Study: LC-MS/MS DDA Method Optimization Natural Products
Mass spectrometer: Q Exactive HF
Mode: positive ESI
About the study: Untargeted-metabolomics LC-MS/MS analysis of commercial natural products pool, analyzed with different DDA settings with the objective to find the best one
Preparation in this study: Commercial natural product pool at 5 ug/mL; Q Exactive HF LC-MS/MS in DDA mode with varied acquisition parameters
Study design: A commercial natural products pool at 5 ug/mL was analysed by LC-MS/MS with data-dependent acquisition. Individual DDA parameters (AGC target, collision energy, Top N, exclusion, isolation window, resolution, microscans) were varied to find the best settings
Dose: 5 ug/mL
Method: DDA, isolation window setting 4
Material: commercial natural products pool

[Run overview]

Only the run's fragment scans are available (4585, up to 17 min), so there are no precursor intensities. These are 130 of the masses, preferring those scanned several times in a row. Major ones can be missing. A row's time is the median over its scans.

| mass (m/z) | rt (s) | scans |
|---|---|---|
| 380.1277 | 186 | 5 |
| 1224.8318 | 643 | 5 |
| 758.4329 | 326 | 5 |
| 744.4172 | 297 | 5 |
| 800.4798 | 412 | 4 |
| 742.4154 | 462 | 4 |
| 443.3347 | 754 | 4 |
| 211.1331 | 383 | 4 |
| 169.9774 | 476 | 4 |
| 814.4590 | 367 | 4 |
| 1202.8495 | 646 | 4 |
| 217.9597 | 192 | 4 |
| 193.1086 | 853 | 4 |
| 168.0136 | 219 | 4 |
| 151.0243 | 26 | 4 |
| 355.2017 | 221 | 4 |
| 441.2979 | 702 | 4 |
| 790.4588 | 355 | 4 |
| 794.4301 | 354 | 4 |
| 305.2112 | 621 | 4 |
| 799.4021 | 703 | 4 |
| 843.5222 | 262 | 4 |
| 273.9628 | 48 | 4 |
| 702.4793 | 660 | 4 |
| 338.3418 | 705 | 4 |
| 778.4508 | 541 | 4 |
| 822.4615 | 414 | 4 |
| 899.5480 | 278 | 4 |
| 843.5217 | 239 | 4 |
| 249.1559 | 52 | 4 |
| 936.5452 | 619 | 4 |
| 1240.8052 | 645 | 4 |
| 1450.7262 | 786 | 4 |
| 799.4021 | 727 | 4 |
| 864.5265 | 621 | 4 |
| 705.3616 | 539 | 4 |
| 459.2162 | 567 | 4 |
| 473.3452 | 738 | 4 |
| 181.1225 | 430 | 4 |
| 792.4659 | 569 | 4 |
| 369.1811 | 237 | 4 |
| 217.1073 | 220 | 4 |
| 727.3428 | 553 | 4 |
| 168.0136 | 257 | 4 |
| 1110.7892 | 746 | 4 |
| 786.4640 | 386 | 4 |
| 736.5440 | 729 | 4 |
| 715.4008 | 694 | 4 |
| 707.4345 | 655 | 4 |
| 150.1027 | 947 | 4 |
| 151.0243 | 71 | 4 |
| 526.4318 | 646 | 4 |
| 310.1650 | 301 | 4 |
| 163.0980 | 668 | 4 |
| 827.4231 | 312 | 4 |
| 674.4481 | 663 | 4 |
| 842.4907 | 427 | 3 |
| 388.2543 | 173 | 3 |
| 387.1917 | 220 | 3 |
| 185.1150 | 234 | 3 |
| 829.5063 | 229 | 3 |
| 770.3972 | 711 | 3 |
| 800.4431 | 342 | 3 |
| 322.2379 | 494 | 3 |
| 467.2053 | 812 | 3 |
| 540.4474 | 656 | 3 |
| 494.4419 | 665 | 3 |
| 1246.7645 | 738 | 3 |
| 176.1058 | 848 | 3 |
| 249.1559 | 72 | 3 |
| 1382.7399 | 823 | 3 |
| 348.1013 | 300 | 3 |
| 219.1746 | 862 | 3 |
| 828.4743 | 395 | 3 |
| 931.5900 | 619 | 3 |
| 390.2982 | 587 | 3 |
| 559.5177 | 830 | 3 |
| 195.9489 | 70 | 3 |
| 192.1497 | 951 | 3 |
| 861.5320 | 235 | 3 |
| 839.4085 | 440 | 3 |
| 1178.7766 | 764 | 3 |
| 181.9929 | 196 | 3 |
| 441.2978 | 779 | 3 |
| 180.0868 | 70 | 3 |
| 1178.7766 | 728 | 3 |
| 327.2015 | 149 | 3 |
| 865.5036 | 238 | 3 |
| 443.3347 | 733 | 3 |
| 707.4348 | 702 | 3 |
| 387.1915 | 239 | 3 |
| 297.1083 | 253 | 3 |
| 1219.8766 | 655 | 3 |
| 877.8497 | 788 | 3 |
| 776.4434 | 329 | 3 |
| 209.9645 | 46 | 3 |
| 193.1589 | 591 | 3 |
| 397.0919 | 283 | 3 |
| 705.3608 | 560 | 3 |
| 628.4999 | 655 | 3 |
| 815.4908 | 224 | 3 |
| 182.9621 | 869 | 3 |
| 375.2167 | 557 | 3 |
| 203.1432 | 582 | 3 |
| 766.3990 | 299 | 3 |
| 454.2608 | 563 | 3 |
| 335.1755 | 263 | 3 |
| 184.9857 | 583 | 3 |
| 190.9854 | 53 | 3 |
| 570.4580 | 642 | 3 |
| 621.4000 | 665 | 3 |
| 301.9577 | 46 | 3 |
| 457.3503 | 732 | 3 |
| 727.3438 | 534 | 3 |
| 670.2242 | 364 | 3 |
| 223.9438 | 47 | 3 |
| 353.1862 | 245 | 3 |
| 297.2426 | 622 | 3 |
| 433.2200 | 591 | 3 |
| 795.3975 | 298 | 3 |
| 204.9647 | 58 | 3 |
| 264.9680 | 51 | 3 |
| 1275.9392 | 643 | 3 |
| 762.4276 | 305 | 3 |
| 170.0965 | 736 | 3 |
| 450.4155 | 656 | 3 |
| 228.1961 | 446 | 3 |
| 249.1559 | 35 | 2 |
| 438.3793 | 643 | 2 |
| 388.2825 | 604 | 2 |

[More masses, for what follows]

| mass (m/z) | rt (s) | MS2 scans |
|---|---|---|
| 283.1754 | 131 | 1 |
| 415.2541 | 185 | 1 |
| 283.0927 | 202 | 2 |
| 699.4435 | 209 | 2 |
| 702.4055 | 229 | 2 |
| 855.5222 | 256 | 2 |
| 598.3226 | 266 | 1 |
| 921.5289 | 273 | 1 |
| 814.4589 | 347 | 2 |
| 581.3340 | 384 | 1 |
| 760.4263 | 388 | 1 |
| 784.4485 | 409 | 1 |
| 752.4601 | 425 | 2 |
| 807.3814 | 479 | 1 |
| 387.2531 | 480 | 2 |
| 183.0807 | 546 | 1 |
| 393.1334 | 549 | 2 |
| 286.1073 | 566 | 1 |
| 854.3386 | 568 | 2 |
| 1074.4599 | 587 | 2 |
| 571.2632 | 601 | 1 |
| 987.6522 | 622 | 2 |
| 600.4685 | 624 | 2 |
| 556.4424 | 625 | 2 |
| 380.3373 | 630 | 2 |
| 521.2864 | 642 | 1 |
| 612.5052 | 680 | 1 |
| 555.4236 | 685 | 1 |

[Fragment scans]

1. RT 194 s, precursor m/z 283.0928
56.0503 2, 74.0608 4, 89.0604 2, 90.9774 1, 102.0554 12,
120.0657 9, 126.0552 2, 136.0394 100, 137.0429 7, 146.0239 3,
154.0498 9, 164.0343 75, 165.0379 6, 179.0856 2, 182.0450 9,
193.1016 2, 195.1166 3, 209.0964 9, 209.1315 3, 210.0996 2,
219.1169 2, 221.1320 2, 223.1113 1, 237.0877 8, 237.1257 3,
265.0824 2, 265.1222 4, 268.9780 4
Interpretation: Tentatively N-(3-formamido-2-hydroxybenzoyl)-l-threonine, CC(O)C(NC(=O)c1cccc(NC=O)c1O)C(=O)O or a related isomer (C12H14N2O6, [M+H]+). (p = 0.51).
Structure candidates for C12H14N2O6 [M+H]+, most likely first: N-(3-formamido-2-hydroxybenzoyl)-l-threonine, CC(O)C(NC(=O)c1cccc(NC=O)c1O)C(=O)O 37%; COC(=O)C(CO)NC(=O)c1cccc(NC=O)c1O 5%; CC(OC(=O)c1cccc(NC=O)c1O)C(N)C(=O)O (in silico) 4%; none of these 54%
Assigned peaks: 102.0554 C4H8NO2+; 120.0657 C4H10NO3+; 136.0394 C7H6NO2+; 154.0498 C7H8NO3+; 164.0343 C8H6NO3+; 182.0450 C8H8NO4+; 237.0877 C11H13N2O4+ loss of CH2O2

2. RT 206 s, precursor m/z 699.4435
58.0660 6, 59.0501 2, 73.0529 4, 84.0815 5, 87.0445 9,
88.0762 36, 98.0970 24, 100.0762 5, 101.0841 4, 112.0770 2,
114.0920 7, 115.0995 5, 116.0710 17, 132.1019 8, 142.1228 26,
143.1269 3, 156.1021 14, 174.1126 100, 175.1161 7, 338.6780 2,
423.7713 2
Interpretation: [M+H]+ of C36H62N2O11; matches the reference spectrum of COC1C(O)CC(=O)OC(C)CC=CC=CC(OC2CCC(N(C)C)C(C)O2)C(C)CC(CC=O)C1OC1OC(C)C(O)C(N(C)C)C1O.
Assigned peaks: 84.0815 C5H10N+; 88.0762 C4H10NO+; 98.0970 C6H12N+; 100.0762 C5H10NO+; 114.0920 C6H12NO+; 116.0710 C5H10NO2+; 132.1019 C6H14NO2+; 142.1228 C8H16NO+ from *C1CCC(N(C)C)C(C)O1; 156.1021 C8H14NO2+; 174.1126 C8H16NO3+ from *C1OC(C)C(O)C(N(C)C)C1O

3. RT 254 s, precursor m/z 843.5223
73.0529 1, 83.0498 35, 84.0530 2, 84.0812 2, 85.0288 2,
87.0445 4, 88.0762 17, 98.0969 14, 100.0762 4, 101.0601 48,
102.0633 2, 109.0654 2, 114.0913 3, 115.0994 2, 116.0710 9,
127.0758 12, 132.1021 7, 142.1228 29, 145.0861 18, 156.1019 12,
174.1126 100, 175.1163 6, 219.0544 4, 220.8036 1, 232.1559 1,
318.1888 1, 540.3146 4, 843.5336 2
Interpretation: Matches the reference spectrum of Spiramycin. Formula C43H74N2O14, ion [M+H]+, structure C1(O)CC(=O)OC(C)CC=CC=CC(OC2CCC(N(C)C)C(C)O2)C(C)CC(CC=O)C(OC2OC(C)C(OC3CC(C)(O)C(O)C(C)O3)C(N(C)C)C2O)C1OC.
Assigned peaks: 83.0498 C5H7O+; 84.0812 C5H10N+; 85.0288 C4H5O2+; 87.0445 C4H7O2+; 88.0762 C4H10NO+; 98.0969 C6H12N+; 100.0762 C5H10NO+; 101.0601 C5H9O2+; 114.0913 C6H12NO+; 116.0710 C5H10NO2+; 127.0758 C7H11O2+; 132.1021 C6H14NO2+; 142.1228 C8H16NO+ from *C1CCC(N(C)C)C(C)O1; 145.0861 C7H13O3+ from *C1CC(C)(O)C(O)C(C)O1; 156.1019 C8H14NO2+; 174.1126 C8H16NO3+

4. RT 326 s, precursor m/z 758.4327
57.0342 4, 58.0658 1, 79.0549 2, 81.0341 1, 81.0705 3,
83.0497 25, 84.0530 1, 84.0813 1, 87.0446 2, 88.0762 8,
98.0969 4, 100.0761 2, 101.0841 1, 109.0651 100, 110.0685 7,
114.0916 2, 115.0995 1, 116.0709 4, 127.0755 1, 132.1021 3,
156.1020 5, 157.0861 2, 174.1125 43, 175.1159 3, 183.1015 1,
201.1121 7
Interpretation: [M+H]+ of C38H63NO14; best candidate, uncertain: Leucomycin A7, CCC(=O)OC1C(C)OC(OC2C(C)OC(OC3C(CC=O)CC(C)C(O)C=CC=CCC(C)OC(=O)CC(O)C3OC)C(O)C2N(C)C)CC1(C)O. (p = 0.69).
Structure candidates for C38H63NO14 [M+H]+, most likely first: Leucomycin A7, CCC(=O)OC1C(C)OC(OC2C(C)OC(OC3C(CC=O)CC(C)C(O)C=CC=CCC(C)OC(=O)CC(O)C3OC)C(O)C2N(C)C)CC1(C)O 69%; none of these 31%
Assigned peaks: 57.0342 C3H5O+; 83.0497 C5H7O+; 88.0762 C4H10NO+; 109.0651 C7H9O+; 116.0709 C5H10NO2+; 156.1020 C8H14NO2+; 174.1125 C8H16NO3+; 201.1121 C10H17O4+

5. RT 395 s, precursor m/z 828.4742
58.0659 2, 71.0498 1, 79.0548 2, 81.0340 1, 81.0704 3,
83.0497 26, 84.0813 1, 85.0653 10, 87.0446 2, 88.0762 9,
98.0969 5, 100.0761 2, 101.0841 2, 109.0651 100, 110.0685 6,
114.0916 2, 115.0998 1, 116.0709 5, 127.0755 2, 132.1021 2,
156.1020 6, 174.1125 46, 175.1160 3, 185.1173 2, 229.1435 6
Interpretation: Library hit: josamycin; C42H69NO15; [M+H]+; C1(OC2CC(C)(O)C(OC(=O)CC(C)C)C(C)O2)C(C)OC(OC2C(CC=O)CC(C)C(O)C=CC=CCC(C)OC(=O)CC(OC(C)=O)C2OC)C(O)C1N(C)C.
Assigned peaks: 79.0548 C6H7+; 81.0704 C6H9+; 83.0497 C5H7O+; 84.0813 C5H10N+; 85.0653 C5H9O+ from *C(=O)CC(C)C; 87.0446 C4H7O2+; 88.0762 C4H10NO+; 98.0969 C6H12N+; 100.0761 C5H10NO+; 109.0651 C7H9O+; 114.0916 C6H12NO+; 116.0709 C5H10NO2+; 127.0755 C7H11O2+; 132.1021 C6H14NO2+; 156.1020 C8H14NO2+; 174.1125 C8H16NO3+; 185.1173 C10H17O3+; 229.1435 C12H21O4+ from *C1CC(C)(O)C(OC(=O)CC(C)C)C(C)O1

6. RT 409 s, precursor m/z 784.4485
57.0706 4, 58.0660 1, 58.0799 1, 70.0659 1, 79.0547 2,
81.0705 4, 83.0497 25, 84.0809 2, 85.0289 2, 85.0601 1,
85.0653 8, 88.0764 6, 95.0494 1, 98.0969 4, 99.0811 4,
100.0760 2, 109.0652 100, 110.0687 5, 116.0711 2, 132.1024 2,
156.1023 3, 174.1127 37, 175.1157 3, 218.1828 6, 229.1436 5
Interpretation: [M+H]+ of C40H65NO14: Niddamycin B, COC1C(O)CC(=O)OC(C)CC=CC=CC(=O)C(C)CC(CC=O)C1OC1OC(C)C(OC2CC(C)(O)C(OC(=O)CC(C)C)C(C)O2)C(N(C)C)C1O, or an isomer much like it. (p = 0.95).
Structure candidates for C40H65NO14 [M+H]+, most likely first: Niddamycin B, COC1C(O)CC(=O)OC(C)CC=CC=CC(=O)C(C)CC(CC=O)C1OC1OC(C)C(OC2CC(C)(O)C(OC(=O)CC(C)C)C(C)O2)C(N(C)C)C1O 41%; none of these 59%
Assigned peaks: 83.0497 C5H7O+; 85.0653 C5H9O+; 88.0764 C4H10NO+; 109.0652 C7H9O+; 174.1127 C8H16NO3+; 229.1436 C12H21O4+

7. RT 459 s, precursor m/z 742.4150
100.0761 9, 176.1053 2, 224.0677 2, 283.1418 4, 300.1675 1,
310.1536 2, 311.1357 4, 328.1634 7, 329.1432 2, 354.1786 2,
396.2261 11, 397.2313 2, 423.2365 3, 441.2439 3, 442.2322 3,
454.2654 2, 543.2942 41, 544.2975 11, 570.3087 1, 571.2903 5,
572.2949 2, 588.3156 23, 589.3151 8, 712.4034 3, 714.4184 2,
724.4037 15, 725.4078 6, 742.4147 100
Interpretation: [M+Na]+ of C40H57N5O7; probably Carfilzomib, CC(C)CC(NC(=O)C(CCc1ccccc1)NC(=O)CN1CCOCC1)C(=O)NC(Cc1ccccc1)C(=O)NC(CC(C)C)C(=O)C1(C)CO1 or a near isomer. (p = 0.74).
Assigned peaks: 100.0761 C5H10NO+; 176.1053 C9H15NNaO+; 283.1418 C15H20N2NaO2+; 310.1536 C16H21N3NaO2+; 311.1357 C13H19N4O5+; 328.1634 C16H23N3NaO3+; 329.1432 C11H22N4NaO6+; 396.2261 C21H31N3NaO3+; 441.2439 C30H33O3+; 442.2322 C22H33N3NaO5+; 543.2942 C30H40N4NaO4+; 571.2903 C31H40N4NaO5+; 588.3156 C31H43N5NaO5+; 589.3151 C34H46NaO7+; 724.4037 C40H55N5NaO6+ loss of H2O; 742.4147 precursor

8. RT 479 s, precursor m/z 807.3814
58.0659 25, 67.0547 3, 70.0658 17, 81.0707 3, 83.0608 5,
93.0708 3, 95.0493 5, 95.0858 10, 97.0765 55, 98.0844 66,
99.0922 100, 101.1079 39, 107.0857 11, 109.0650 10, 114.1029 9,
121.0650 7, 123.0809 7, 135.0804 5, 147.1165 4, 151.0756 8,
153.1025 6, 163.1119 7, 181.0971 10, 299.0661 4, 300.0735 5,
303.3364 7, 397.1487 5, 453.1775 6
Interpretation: Tentatively COC1C=COC2(C)Oc3c4c(O)c5c(O)c(c(C=NN6CCN(C)CC6)c(O)c5c3C2=O)NC(=O)C(C)=CC=CC(C)C(O)C(C)C(O)C(C)C(OC(C)=O)C41C or a related isomer (C42H54N4O12, [M+H]+). (p = 0.51). Likely class: Naphthofurans.
Structure candidates for C42H54N4O12 [M+H]+, most likely first: CC(=O)OC1C(C)C(O)C=COC2(C)Oc3c(C)c(O)c4c(c3C2=O)C(=O)C(C=NN2CCN(C)CC2)=C(NC(=O)C(C)=CC=CC(C)C(O)C(C)C(O)C1C)C4=O (in silico) 4%; COC1C=COC2(C)Oc3c4c(O)c5c(O)c(c(C=NN6CCN(C)CC6)c(O)c5c3C2=O)NC(=O)C(C)=CC=CC(C)C(O)C(C)C(O)C(C)C(OC(C)=O)C41C 4%; COC1C=COC2(C)Oc3c(C)c(O)c4c(c3C2=O)C(=O)c2c(NN3CCN(C)CC3)c(c(=O)[nH]c2=C4O)=CC=CC(C)C(O)C(C)C(O)C(C)C(OC(C)=O)C1C 3%; none of these 89%
Assigned peaks: 58.0659 C3H8N+; 70.0658 C4H8N+; 83.0608 C4H7N2+; 95.0493 C6H7O+; 95.0858 C7H11+; 97.0765 C5H9N2+; 99.0922 C5H11N2+; 101.1079 C5H13N2+; 107.0857 C8H11+; 109.0650 C7H9O+; 114.1029 C5H12N3+; 121.0650 C8H9O+; 123.0809 C8H11O+; 135.0804 C9H11O+; 151.0756 C9H11O2+; 153.1025 C8H13N2O+; 163.1119 C11H15O+; 181.0971 C9H13N2O2+; 299.0661 C15H11N2O5+

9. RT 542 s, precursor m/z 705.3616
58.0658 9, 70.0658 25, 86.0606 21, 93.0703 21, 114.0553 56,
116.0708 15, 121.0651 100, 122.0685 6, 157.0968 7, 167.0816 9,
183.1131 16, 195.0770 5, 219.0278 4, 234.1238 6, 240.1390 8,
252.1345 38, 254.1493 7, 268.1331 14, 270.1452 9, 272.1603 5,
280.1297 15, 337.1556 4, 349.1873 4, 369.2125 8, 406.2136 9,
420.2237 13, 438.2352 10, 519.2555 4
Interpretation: Tentatively Antibiotic A-54556B, CC=CC=CC=CC(=O)NC(Cc1ccccc1)C(=O)NC1COC(=O)C2CCCN2C(=O)C(C)NC(=O)C(C)N(C)C(=O)C2CCCN2C1=O or a related isomer (C37H48N6O8, [M+H]+). (p = 0.70).
Assigned peaks: 58.0658 C3H8N+; 70.0658 C4H8N+; 86.0606 C4H8NO+; 93.0703 C7H9+; 114.0553 C5H8NO2+; 116.0708 C5H10NO2+; 121.0651 C8H9O+; 157.0968 C7H13N2O2+; 167.0816 C8H11N2O2+; 183.1131 C9H15N2O2+; 195.0770 C9H11N2O3+; 234.1238 C12H16N3O2+; 240.1390 C16H18NO+; 252.1345 C12H18N3O3+; 268.1331 C17H18NO2+; 270.1452 C12H20N3O4+; 272.1603 C12H22N3O4+; 280.1297 C13H18N3O4+; 406.2136 C24H28N3O3+; 420.2237 C20H30N5O5+; 438.2352 C20H32N5O6+

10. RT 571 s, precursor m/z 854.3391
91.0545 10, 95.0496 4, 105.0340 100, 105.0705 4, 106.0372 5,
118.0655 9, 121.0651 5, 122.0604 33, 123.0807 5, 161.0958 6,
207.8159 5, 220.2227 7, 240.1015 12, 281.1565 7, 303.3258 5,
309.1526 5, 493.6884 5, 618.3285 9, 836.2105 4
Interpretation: [M+H]+ of C47H51NO14: Paclitaxel, CC(=O)OC1C(=O)C2(C)C(O)CC3OCC3(OC(C)=O)C2C(OC(=O)c2ccccc2)C2(O)CC(OC(=O)C(O)C(NC(=O)c3ccccc3)c3ccccc3)C(C)=C1C2(C)C, or an isomer much like it. (p = 0.98). Likely class: Prenol lipids.
Structure candidates for C47H51NO14 [M+H]+, most likely first: Paclitaxel, CC(=O)OC1C(=O)C2(C)C(O)CC3OCC3(OC(C)=O)C2C(OC(=O)c2ccccc2)C2(O)CC(OC(=O)C(O)C(NC(=O)c3ccccc3)c3ccccc3)C(C)=C1C2(C)C 17%; CC(=O)OC1C(=O)C2(C)C(O)CC3OCC3(OC(=O)c3ccccc3)C2C(OC(C)=O)C2(O)CC(OC(=O)C(O)C(NC(=O)c3ccccc3)c3ccccc3)C(C)=C1C2(C)C 5%; CC(=O)OC1C(=O)C2(C)C(O)CC(OC(C)=O)C3(CO3)C2C(OC(=O)c2ccccc2)C2(O)CC(OC(=O)C(O)C(NC(=O)c3ccccc3)c3ccccc3)C(C)=C1C2(C)C 5%; COC(=O)C12COC1CC(O)C1(C)C(=O)C(OC(C)=O)C3=C(C)C(OC(=O)C(O)C(NC(=O)c4ccccc4)c4ccccc4)CC(O)(C(OC(=O)c4ccccc4)C12)C3(C)C 4%; C=C(C)C12CC(OC(=O)C(O)C(NC(=O)c3ccccc3)c3ccccc3)C(C)=C1C(OC(C)=O)C(=O)C1(C)C(O)CC(O)C(O)(COC(C)=O)C1C2OC(=O)c1ccccc1 4%; none of these 65%
Assigned peaks: 91.0545 C7H7+; 105.0340 C7H5O+; 105.0705 C8H9+; 118.0655 C8H8N+; 121.0651 C8H9O+; 122.0604 C7H8NO+; 123.0807 C8H11O+; 161.0958 C11H13O+; 240.1015 C15H14NO2+

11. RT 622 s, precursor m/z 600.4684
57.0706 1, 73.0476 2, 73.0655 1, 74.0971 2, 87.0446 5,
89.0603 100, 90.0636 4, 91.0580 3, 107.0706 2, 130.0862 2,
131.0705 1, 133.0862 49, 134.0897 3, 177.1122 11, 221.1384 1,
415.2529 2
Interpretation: [M+NH4]+ of C30H62O10; probably Polidocanol, CCCCCCCCCCCCOCCOCCOCCOCCOCCOCCOCCOCCOCCO or a near isomer. (p = 0.88).
Assigned peaks: 87.0446 C4H7O2+; 89.0603 C4H9O2+; 133.0862 C6H13O3+; 177.1122 C8H17O4+

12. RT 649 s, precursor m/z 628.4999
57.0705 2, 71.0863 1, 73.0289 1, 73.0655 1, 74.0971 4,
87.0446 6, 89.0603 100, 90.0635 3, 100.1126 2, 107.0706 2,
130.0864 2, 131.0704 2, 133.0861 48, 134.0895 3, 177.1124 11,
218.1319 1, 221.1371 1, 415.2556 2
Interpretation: Tentatively CCCCCCCCCCCCCCOCCOCCOCCOCCOCCOCCOCCOCCOCCO or a related isomer (C32H66O10, [M+NH4]+). (p = 0.65).
Assigned peaks: 87.0446 C4H7O2+; 89.0603 C4H9O2+; 133.0861 C6H13O3+; 177.1124 C8H17O4+

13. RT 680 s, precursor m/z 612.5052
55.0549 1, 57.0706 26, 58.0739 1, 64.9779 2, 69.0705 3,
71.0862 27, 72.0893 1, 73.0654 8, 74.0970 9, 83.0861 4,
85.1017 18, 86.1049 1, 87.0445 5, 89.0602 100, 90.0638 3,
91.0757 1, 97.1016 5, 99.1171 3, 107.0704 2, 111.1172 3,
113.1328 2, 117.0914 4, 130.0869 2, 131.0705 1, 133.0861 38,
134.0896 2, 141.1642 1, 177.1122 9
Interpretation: Tentatively CCCCCCCCCCCCOCCOCCOCCOCCOCCOCCOCCOCCOCCCC or a related isomer (C32H66O9, [M+NH4]+). (p = 0.65).
Assigned peaks: 57.0706 C4H9+; 71.0862 C5H11+; 73.0654 C4H9O+; 83.0861 C6H11+; 85.1017 C6H13+; 87.0445 C4H7O2+; 97.1016 C7H13+

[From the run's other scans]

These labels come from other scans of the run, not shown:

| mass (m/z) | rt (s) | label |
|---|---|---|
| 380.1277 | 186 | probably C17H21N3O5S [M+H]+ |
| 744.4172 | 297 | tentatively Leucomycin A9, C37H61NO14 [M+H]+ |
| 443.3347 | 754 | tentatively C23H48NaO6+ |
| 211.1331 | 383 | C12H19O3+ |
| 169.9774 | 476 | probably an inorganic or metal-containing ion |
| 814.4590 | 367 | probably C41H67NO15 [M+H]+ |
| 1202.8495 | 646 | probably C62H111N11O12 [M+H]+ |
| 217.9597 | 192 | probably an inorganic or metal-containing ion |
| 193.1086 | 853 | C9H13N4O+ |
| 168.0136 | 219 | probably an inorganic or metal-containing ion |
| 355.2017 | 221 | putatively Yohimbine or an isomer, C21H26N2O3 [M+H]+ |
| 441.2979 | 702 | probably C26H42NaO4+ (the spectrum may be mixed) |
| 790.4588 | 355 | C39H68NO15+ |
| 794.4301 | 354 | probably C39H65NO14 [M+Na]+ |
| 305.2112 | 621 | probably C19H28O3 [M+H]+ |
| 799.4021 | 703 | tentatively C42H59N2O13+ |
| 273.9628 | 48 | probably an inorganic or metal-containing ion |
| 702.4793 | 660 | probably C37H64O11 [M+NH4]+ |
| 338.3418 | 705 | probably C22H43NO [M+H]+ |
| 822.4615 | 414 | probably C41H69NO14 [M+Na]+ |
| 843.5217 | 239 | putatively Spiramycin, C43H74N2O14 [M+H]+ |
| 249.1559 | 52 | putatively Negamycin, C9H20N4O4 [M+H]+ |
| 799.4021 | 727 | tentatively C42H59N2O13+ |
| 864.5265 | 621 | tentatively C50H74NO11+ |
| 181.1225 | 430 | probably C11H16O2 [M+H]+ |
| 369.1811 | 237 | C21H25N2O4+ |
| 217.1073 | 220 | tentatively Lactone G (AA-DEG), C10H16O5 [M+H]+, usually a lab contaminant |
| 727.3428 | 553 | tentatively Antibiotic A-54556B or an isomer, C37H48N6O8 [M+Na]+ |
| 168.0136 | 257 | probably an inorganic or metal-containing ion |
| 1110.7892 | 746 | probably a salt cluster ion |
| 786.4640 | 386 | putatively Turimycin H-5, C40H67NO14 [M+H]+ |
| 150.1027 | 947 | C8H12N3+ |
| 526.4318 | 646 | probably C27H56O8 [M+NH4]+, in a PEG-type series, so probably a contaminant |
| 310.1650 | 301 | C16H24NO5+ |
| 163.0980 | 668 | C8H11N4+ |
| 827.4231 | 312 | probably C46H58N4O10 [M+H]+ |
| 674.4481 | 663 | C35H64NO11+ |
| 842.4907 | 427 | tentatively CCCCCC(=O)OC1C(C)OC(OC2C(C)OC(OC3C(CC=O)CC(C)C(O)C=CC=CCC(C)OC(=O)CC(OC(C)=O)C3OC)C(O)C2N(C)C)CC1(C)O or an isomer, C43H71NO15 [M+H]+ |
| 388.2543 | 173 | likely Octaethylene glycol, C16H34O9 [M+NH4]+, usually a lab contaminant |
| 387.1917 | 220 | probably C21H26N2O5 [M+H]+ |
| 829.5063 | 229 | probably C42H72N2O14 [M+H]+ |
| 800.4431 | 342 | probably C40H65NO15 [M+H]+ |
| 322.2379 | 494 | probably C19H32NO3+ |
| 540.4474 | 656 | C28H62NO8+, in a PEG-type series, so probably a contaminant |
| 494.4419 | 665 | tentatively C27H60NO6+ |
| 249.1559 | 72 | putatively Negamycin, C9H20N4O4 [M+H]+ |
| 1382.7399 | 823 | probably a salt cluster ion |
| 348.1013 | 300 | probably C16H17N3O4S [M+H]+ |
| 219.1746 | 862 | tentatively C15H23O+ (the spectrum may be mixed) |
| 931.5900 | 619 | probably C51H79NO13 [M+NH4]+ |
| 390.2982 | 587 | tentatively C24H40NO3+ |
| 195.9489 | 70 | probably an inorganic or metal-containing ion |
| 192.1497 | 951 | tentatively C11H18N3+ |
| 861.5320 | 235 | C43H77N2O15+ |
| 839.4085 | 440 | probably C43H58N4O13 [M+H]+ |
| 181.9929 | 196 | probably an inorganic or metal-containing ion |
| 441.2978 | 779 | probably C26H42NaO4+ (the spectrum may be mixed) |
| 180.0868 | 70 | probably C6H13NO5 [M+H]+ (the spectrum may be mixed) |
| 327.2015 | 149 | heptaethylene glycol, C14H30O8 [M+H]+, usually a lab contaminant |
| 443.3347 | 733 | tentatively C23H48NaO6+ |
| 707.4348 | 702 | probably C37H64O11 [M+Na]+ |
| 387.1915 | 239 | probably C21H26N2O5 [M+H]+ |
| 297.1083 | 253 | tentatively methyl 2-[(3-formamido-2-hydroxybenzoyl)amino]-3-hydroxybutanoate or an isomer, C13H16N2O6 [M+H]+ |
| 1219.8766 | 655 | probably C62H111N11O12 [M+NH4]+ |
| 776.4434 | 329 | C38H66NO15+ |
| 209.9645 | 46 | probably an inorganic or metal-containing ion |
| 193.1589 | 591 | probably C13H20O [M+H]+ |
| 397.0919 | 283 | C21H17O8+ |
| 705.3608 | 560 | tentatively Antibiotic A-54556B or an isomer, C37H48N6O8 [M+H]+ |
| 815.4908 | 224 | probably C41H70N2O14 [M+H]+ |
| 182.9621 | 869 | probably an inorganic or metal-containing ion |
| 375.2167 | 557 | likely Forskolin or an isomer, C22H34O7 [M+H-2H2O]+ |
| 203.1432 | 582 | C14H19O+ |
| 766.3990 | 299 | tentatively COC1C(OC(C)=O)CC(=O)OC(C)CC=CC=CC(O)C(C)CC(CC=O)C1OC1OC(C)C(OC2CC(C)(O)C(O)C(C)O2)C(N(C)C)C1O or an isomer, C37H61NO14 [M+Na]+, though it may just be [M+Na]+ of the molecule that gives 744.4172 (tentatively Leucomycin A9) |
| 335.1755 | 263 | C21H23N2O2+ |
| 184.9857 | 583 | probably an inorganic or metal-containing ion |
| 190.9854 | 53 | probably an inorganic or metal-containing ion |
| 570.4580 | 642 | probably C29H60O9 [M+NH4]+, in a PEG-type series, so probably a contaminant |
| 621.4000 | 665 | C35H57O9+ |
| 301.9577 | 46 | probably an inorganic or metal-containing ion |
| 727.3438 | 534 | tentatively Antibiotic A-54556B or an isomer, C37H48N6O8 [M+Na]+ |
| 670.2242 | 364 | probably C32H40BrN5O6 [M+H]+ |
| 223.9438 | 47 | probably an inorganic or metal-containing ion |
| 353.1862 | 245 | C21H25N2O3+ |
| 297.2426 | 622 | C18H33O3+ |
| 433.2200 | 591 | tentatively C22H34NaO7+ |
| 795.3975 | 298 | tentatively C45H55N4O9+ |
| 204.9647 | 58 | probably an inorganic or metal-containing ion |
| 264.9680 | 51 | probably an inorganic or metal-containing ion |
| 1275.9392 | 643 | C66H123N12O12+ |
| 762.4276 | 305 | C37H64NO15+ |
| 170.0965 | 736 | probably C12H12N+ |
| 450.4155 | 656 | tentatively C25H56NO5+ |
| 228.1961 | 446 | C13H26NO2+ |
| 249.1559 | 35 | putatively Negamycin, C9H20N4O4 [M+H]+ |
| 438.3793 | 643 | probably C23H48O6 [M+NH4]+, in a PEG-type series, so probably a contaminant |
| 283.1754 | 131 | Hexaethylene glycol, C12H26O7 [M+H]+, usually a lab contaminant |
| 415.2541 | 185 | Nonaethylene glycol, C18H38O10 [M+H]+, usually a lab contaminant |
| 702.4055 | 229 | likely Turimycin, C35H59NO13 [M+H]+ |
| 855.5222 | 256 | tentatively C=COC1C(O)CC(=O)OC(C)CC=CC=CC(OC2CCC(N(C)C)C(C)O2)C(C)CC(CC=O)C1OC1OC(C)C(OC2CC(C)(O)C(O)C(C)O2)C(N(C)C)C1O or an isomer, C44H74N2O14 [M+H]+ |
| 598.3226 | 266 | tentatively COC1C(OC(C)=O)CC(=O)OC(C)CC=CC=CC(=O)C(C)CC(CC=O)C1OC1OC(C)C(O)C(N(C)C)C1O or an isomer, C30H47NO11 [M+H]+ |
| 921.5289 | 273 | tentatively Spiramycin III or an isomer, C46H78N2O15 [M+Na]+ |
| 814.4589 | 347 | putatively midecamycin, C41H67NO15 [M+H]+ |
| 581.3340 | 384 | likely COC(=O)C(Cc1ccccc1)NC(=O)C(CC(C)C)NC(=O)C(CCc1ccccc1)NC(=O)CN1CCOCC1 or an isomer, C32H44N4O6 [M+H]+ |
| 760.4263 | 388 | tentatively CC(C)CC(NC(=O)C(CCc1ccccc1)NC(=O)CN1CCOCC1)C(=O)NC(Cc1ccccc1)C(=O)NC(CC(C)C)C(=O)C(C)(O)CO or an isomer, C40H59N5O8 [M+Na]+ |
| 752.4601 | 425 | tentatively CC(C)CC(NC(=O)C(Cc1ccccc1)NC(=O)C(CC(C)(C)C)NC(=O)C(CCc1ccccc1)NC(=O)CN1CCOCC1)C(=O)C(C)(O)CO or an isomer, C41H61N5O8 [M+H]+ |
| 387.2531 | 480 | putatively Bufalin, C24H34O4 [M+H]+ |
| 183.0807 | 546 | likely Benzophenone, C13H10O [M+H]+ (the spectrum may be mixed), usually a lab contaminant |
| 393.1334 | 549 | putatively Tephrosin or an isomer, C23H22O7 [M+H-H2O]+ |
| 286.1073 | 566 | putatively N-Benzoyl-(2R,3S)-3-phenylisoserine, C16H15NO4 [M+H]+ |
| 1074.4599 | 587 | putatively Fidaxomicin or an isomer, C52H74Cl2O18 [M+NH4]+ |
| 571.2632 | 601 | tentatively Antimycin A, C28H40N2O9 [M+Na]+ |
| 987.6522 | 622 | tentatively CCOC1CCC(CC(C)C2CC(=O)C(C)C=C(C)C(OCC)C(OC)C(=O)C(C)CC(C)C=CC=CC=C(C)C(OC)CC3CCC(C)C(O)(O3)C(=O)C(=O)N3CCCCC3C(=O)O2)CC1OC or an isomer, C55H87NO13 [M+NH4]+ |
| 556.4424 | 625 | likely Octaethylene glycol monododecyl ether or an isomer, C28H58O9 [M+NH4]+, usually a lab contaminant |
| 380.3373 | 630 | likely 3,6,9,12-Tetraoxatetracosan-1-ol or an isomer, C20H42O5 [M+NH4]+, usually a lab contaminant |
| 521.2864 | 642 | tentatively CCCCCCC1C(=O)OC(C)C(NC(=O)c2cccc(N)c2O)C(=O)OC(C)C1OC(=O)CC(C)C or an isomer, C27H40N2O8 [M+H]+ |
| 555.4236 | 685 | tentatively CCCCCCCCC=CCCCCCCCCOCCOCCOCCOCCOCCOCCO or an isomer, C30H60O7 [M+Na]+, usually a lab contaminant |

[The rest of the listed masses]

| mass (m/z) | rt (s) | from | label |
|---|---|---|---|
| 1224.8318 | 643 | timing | probably [M+Na]+ of the molecule that gives 1202.8495 (C62H111N11O12) |
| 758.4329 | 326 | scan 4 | tentatively Leucomycin A7, C38H63NO14 [M+H]+ |
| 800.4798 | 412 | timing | probably [M+H]+ of the molecule that gives 822.4615 (C41H69NO14) |
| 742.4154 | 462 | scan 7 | likely Carfilzomib or an isomer, C40H57N5O7 [M+Na]+ |
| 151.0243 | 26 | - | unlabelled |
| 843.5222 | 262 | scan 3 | putatively Spiramycin, C43H74N2O14 [M+H]+ |
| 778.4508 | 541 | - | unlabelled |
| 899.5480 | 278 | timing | probably [M+H]+ of the molecule that gives 921.5289 (tentatively Spiramycin III or an isomer) |
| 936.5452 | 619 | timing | probably [M+Na]+ of the molecule that gives 931.5900 (C51H79NO13) |
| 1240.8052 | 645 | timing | probably [M+K]+ of the molecule that gives 1202.8495 (C62H111N11O12) |
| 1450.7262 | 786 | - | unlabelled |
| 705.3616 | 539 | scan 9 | tentatively Antibiotic A-54556B or an isomer, C37H48N6O8 [M+H]+ |
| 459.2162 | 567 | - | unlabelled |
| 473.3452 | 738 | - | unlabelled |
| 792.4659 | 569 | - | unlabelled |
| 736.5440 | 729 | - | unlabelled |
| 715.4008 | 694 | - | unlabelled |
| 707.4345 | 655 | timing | probably [M+Na]+ of the molecule that gives 702.4793 (C37H64O11) |
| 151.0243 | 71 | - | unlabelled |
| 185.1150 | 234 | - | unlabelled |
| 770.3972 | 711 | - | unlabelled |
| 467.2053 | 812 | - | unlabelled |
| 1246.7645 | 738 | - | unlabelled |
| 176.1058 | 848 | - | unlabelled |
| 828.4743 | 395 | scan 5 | putatively josamycin, C42H69NO15 [M+H]+ |
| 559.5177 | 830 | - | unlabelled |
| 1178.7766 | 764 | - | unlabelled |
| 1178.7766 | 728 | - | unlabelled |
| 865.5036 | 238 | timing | probably [M+Na]+ of the molecule that gives 843.5217 (putatively Spiramycin) |
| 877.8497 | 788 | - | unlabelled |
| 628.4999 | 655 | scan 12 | tentatively CCCCCCCCCCCCCCOCCOCCOCCOCCOCCOCCOCCOCCOCCO or an isomer, C32H66O10 [M+NH4]+, usually a lab contaminant |
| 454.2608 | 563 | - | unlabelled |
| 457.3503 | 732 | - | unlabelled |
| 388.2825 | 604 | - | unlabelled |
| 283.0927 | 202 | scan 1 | tentatively N-(3-formamido-2-hydroxybenzoyl)-l-threonine or an isomer, C12H14N2O6 [M+H]+ |
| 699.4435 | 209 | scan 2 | putatively COC1C(O)CC(=O)OC(C)CC=CC=CC(OC2CCC(N(C)C)C(C)O2)C(C)CC(CC=O)C1OC1OC(C)C(O)C(N(C)C)C1O, C36H62N2O11 [M+H]+ |
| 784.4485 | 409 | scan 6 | Niddamycin B or an isomer, C40H65NO14 [M+H]+ |
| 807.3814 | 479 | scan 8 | tentatively COC1C=COC2(C)Oc3c4c(O)c5c(O)c(c(C=NN6CCN(C)CC6)c(O)c5c3C2=O)NC(=O)C(C)=CC=CC(C)C(O)C(C)C(O)C(C)C(OC(C)=O)C41C or an isomer, C42H54N4O12 [M+H]+ |
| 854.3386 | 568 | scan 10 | Paclitaxel or an isomer, C47H51NO14 [M+H]+ |
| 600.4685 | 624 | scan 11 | likely Polidocanol or an isomer, C30H62O10 [M+NH4]+, usually a lab contaminant |
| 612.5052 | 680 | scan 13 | tentatively CCCCCCCCCCCCOCCOCCOCCOCCOCCOCCOCCOCCOCCCC or an isomer, C32H66O9 [M+NH4]+, usually a lab contaminant |

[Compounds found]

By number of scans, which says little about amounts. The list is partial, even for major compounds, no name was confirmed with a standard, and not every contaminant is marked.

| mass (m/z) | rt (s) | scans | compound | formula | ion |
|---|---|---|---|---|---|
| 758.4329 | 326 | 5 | tentatively Leucomycin A7 | C38H63NO14 | [M+H]+ |
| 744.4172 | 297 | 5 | tentatively Leucomycin A9 | C37H61NO14 | [M+H]+ |
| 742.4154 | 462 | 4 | likely Carfilzomib or an isomer | C40H57N5O7 | [M+Na]+ |
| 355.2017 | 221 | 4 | putatively Yohimbine or an isomer | C21H26N2O3 | [M+H]+ |
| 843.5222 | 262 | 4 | putatively Spiramycin | C43H74N2O14 | [M+H]+ |
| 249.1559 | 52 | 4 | putatively Negamycin | C9H20N4O4 | [M+H]+ |
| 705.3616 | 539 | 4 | tentatively Antibiotic A-54556B or an isomer | C37H48N6O8 | [M+H]+ |
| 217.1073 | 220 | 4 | tentatively Lactone G (AA-DEG), usually a lab contaminant | C10H16O5 | [M+H]+ |
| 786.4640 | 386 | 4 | putatively Turimycin H-5 | C40H67NO14 | [M+H]+ |
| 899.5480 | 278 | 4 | tentatively Spiramycin III or an isomer | C46H78N2O15 | probably [M+H]+ |
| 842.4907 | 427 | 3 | tentatively CCCCCC(=O)OC1C(C)OC(OC2C(C)OC(OC3C(CC=O)CC(C)C(O)C=CC=CCC(C)OC(=O)CC(OC(C)=O)C3OC)C(O)C2N(C)C)CC1(C)O or an isomer | C43H71NO15 | [M+H]+ |
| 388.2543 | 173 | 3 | likely Octaethylene glycol, usually a lab contaminant | C16H34O9 | [M+NH4]+ |
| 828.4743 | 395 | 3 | putatively josamycin | C42H69NO15 | [M+H]+ |
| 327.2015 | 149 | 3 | heptaethylene glycol, usually a lab contaminant | C14H30O8 | [M+H]+ |
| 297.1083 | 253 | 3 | tentatively methyl 2-[(3-formamido-2-hydroxybenzoyl)amino]-3-hydroxybutanoate or an isomer | C13H16N2O6 | [M+H]+ |
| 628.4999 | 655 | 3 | tentatively CCCCCCCCCCCCCCOCCOCCOCCOCCOCCOCCOCCOCCOCCO or an isomer, usually a lab contaminant | C32H66O10 | [M+NH4]+ |
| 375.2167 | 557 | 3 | likely Forskolin or an isomer | C22H34O7 | [M+H-2H2O]+ |
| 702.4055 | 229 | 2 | likely Turimycin | C35H59NO13 | [M+H]+ |
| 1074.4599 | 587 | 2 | putatively Fidaxomicin or an isomer | C52H74Cl2O18 | [M+NH4]+ |
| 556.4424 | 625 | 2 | likely Octaethylene glycol monododecyl ether or an isomer, usually a lab contaminant | C28H58O9 | [M+NH4]+ |
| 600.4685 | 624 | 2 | likely Polidocanol or an isomer, usually a lab contaminant | C30H62O10 | [M+NH4]+ |
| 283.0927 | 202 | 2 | tentatively N-(3-formamido-2-hydroxybenzoyl)-l-threonine or an isomer | C12H14N2O6 | [M+H]+ |
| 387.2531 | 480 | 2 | putatively Bufalin | C24H34O4 | [M+H]+ |
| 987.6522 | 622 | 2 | tentatively CCOC1CCC(CC(C)C2CC(=O)C(C)C=C(C)C(OCC)C(OC)C(=O)C(C)CC(C)C=CC=CC=C(C)C(OC)CC3CCC(C)C(O)(O3)C(=O)C(=O)N3CCCCC3C(=O)O2)CC1OC or an isomer | C55H87NO13 | [M+NH4]+ |
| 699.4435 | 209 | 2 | putatively COC1C(O)CC(=O)OC(C)CC=CC=CC(OC2CCC(N(C)C)C(C)O2)C(C)CC(CC=O)C1OC1OC(C)C(O)C(N(C)C)C1O | C36H62N2O11 | [M+H]+ |
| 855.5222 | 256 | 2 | tentatively C=COC1C(O)CC(=O)OC(C)CC=CC=CC(OC2CCC(N(C)C)C(C)O2)C(C)CC(CC=O)C1OC1OC(C)C(OC2CC(C)(O)C(O)C(C)O2)C(N(C)C)C1O or an isomer | C44H74N2O14 | [M+H]+ |
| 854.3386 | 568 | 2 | Paclitaxel or an isomer | C47H51NO14 | [M+H]+ |
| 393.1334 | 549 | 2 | putatively Tephrosin or an isomer | C23H22O7 | [M+H-H2O]+ |
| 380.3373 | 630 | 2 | likely 3,6,9,12-Tetraoxatetracosan-1-ol or an isomer, usually a lab contaminant | C20H42O5 | [M+NH4]+ |
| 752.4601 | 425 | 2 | tentatively CC(C)CC(NC(=O)C(Cc1ccccc1)NC(=O)C(CC(C)(C)C)NC(=O)C(CCc1ccccc1)NC(=O)CN1CCOCC1)C(=O)C(C)(O)CO or an isomer | C41H61N5O8 | [M+H]+ |
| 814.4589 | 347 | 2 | putatively midecamycin | C41H67NO15 | [M+H]+ |
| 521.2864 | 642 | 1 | tentatively CCCCCCC1C(=O)OC(C)C(NC(=O)c2cccc(N)c2O)C(=O)OC(C)C1OC(=O)CC(C)C or an isomer | C27H40N2O8 | [M+H]+ |
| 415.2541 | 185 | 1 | Nonaethylene glycol, usually a lab contaminant | C18H38O10 | [M+H]+ |
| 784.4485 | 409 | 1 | Niddamycin B or an isomer | C40H65NO14 | [M+H]+ |
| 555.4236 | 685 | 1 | tentatively CCCCCCCCC=CCCCCCCCCOCCOCCOCCOCCOCCOCCO or an isomer, usually a lab contaminant | C30H60O7 | [M+Na]+ |
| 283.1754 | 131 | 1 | Hexaethylene glycol, usually a lab contaminant | C12H26O7 | [M+H]+ |
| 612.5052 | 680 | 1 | tentatively CCCCCCCCCCCCOCCOCCOCCOCCOCCOCCOCCOCCOCCCC or an isomer, usually a lab contaminant | C32H66O9 | [M+NH4]+ |
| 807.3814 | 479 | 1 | tentatively COC1C=COC2(C)Oc3c4c(O)c5c(O)c(c(C=NN6CCN(C)CC6)c(O)c5c3C2=O)NC(=O)C(C)=CC=CC(C)C(O)C(C)C(O)C(C)C(OC(C)=O)C41C or an isomer | C42H54N4O12 | [M+H]+ |
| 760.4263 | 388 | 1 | tentatively CC(C)CC(NC(=O)C(CCc1ccccc1)NC(=O)CN1CCOCC1)C(=O)NC(Cc1ccccc1)C(=O)NC(CC(C)C)C(=O)C(C)(O)CO or an isomer | C40H59N5O8 | [M+Na]+ |
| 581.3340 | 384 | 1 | likely COC(=O)C(Cc1ccccc1)NC(=O)C(CC(C)C)NC(=O)C(CCc1ccccc1)NC(=O)CN1CCOCC1 or an isomer | C32H44N4O6 | [M+H]+ |
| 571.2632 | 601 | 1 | tentatively Antimycin A | C28H40N2O9 | [M+Na]+ |
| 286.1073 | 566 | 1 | putatively N-Benzoyl-(2R,3S)-3-phenylisoserine | C16H15NO4 | [M+H]+ |
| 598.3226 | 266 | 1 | tentatively COC1C(OC(C)=O)CC(=O)OC(C)CC=CC=CC(=O)C(C)CC(CC=O)C1OC1OC(C)C(O)C(N(C)C)C1O or an isomer | C30H47NO11 | [M+H]+ |
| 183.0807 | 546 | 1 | likely Benzophenone (the spectrum may be mixed), usually a lab contaminant | C13H10O | [M+H]+ |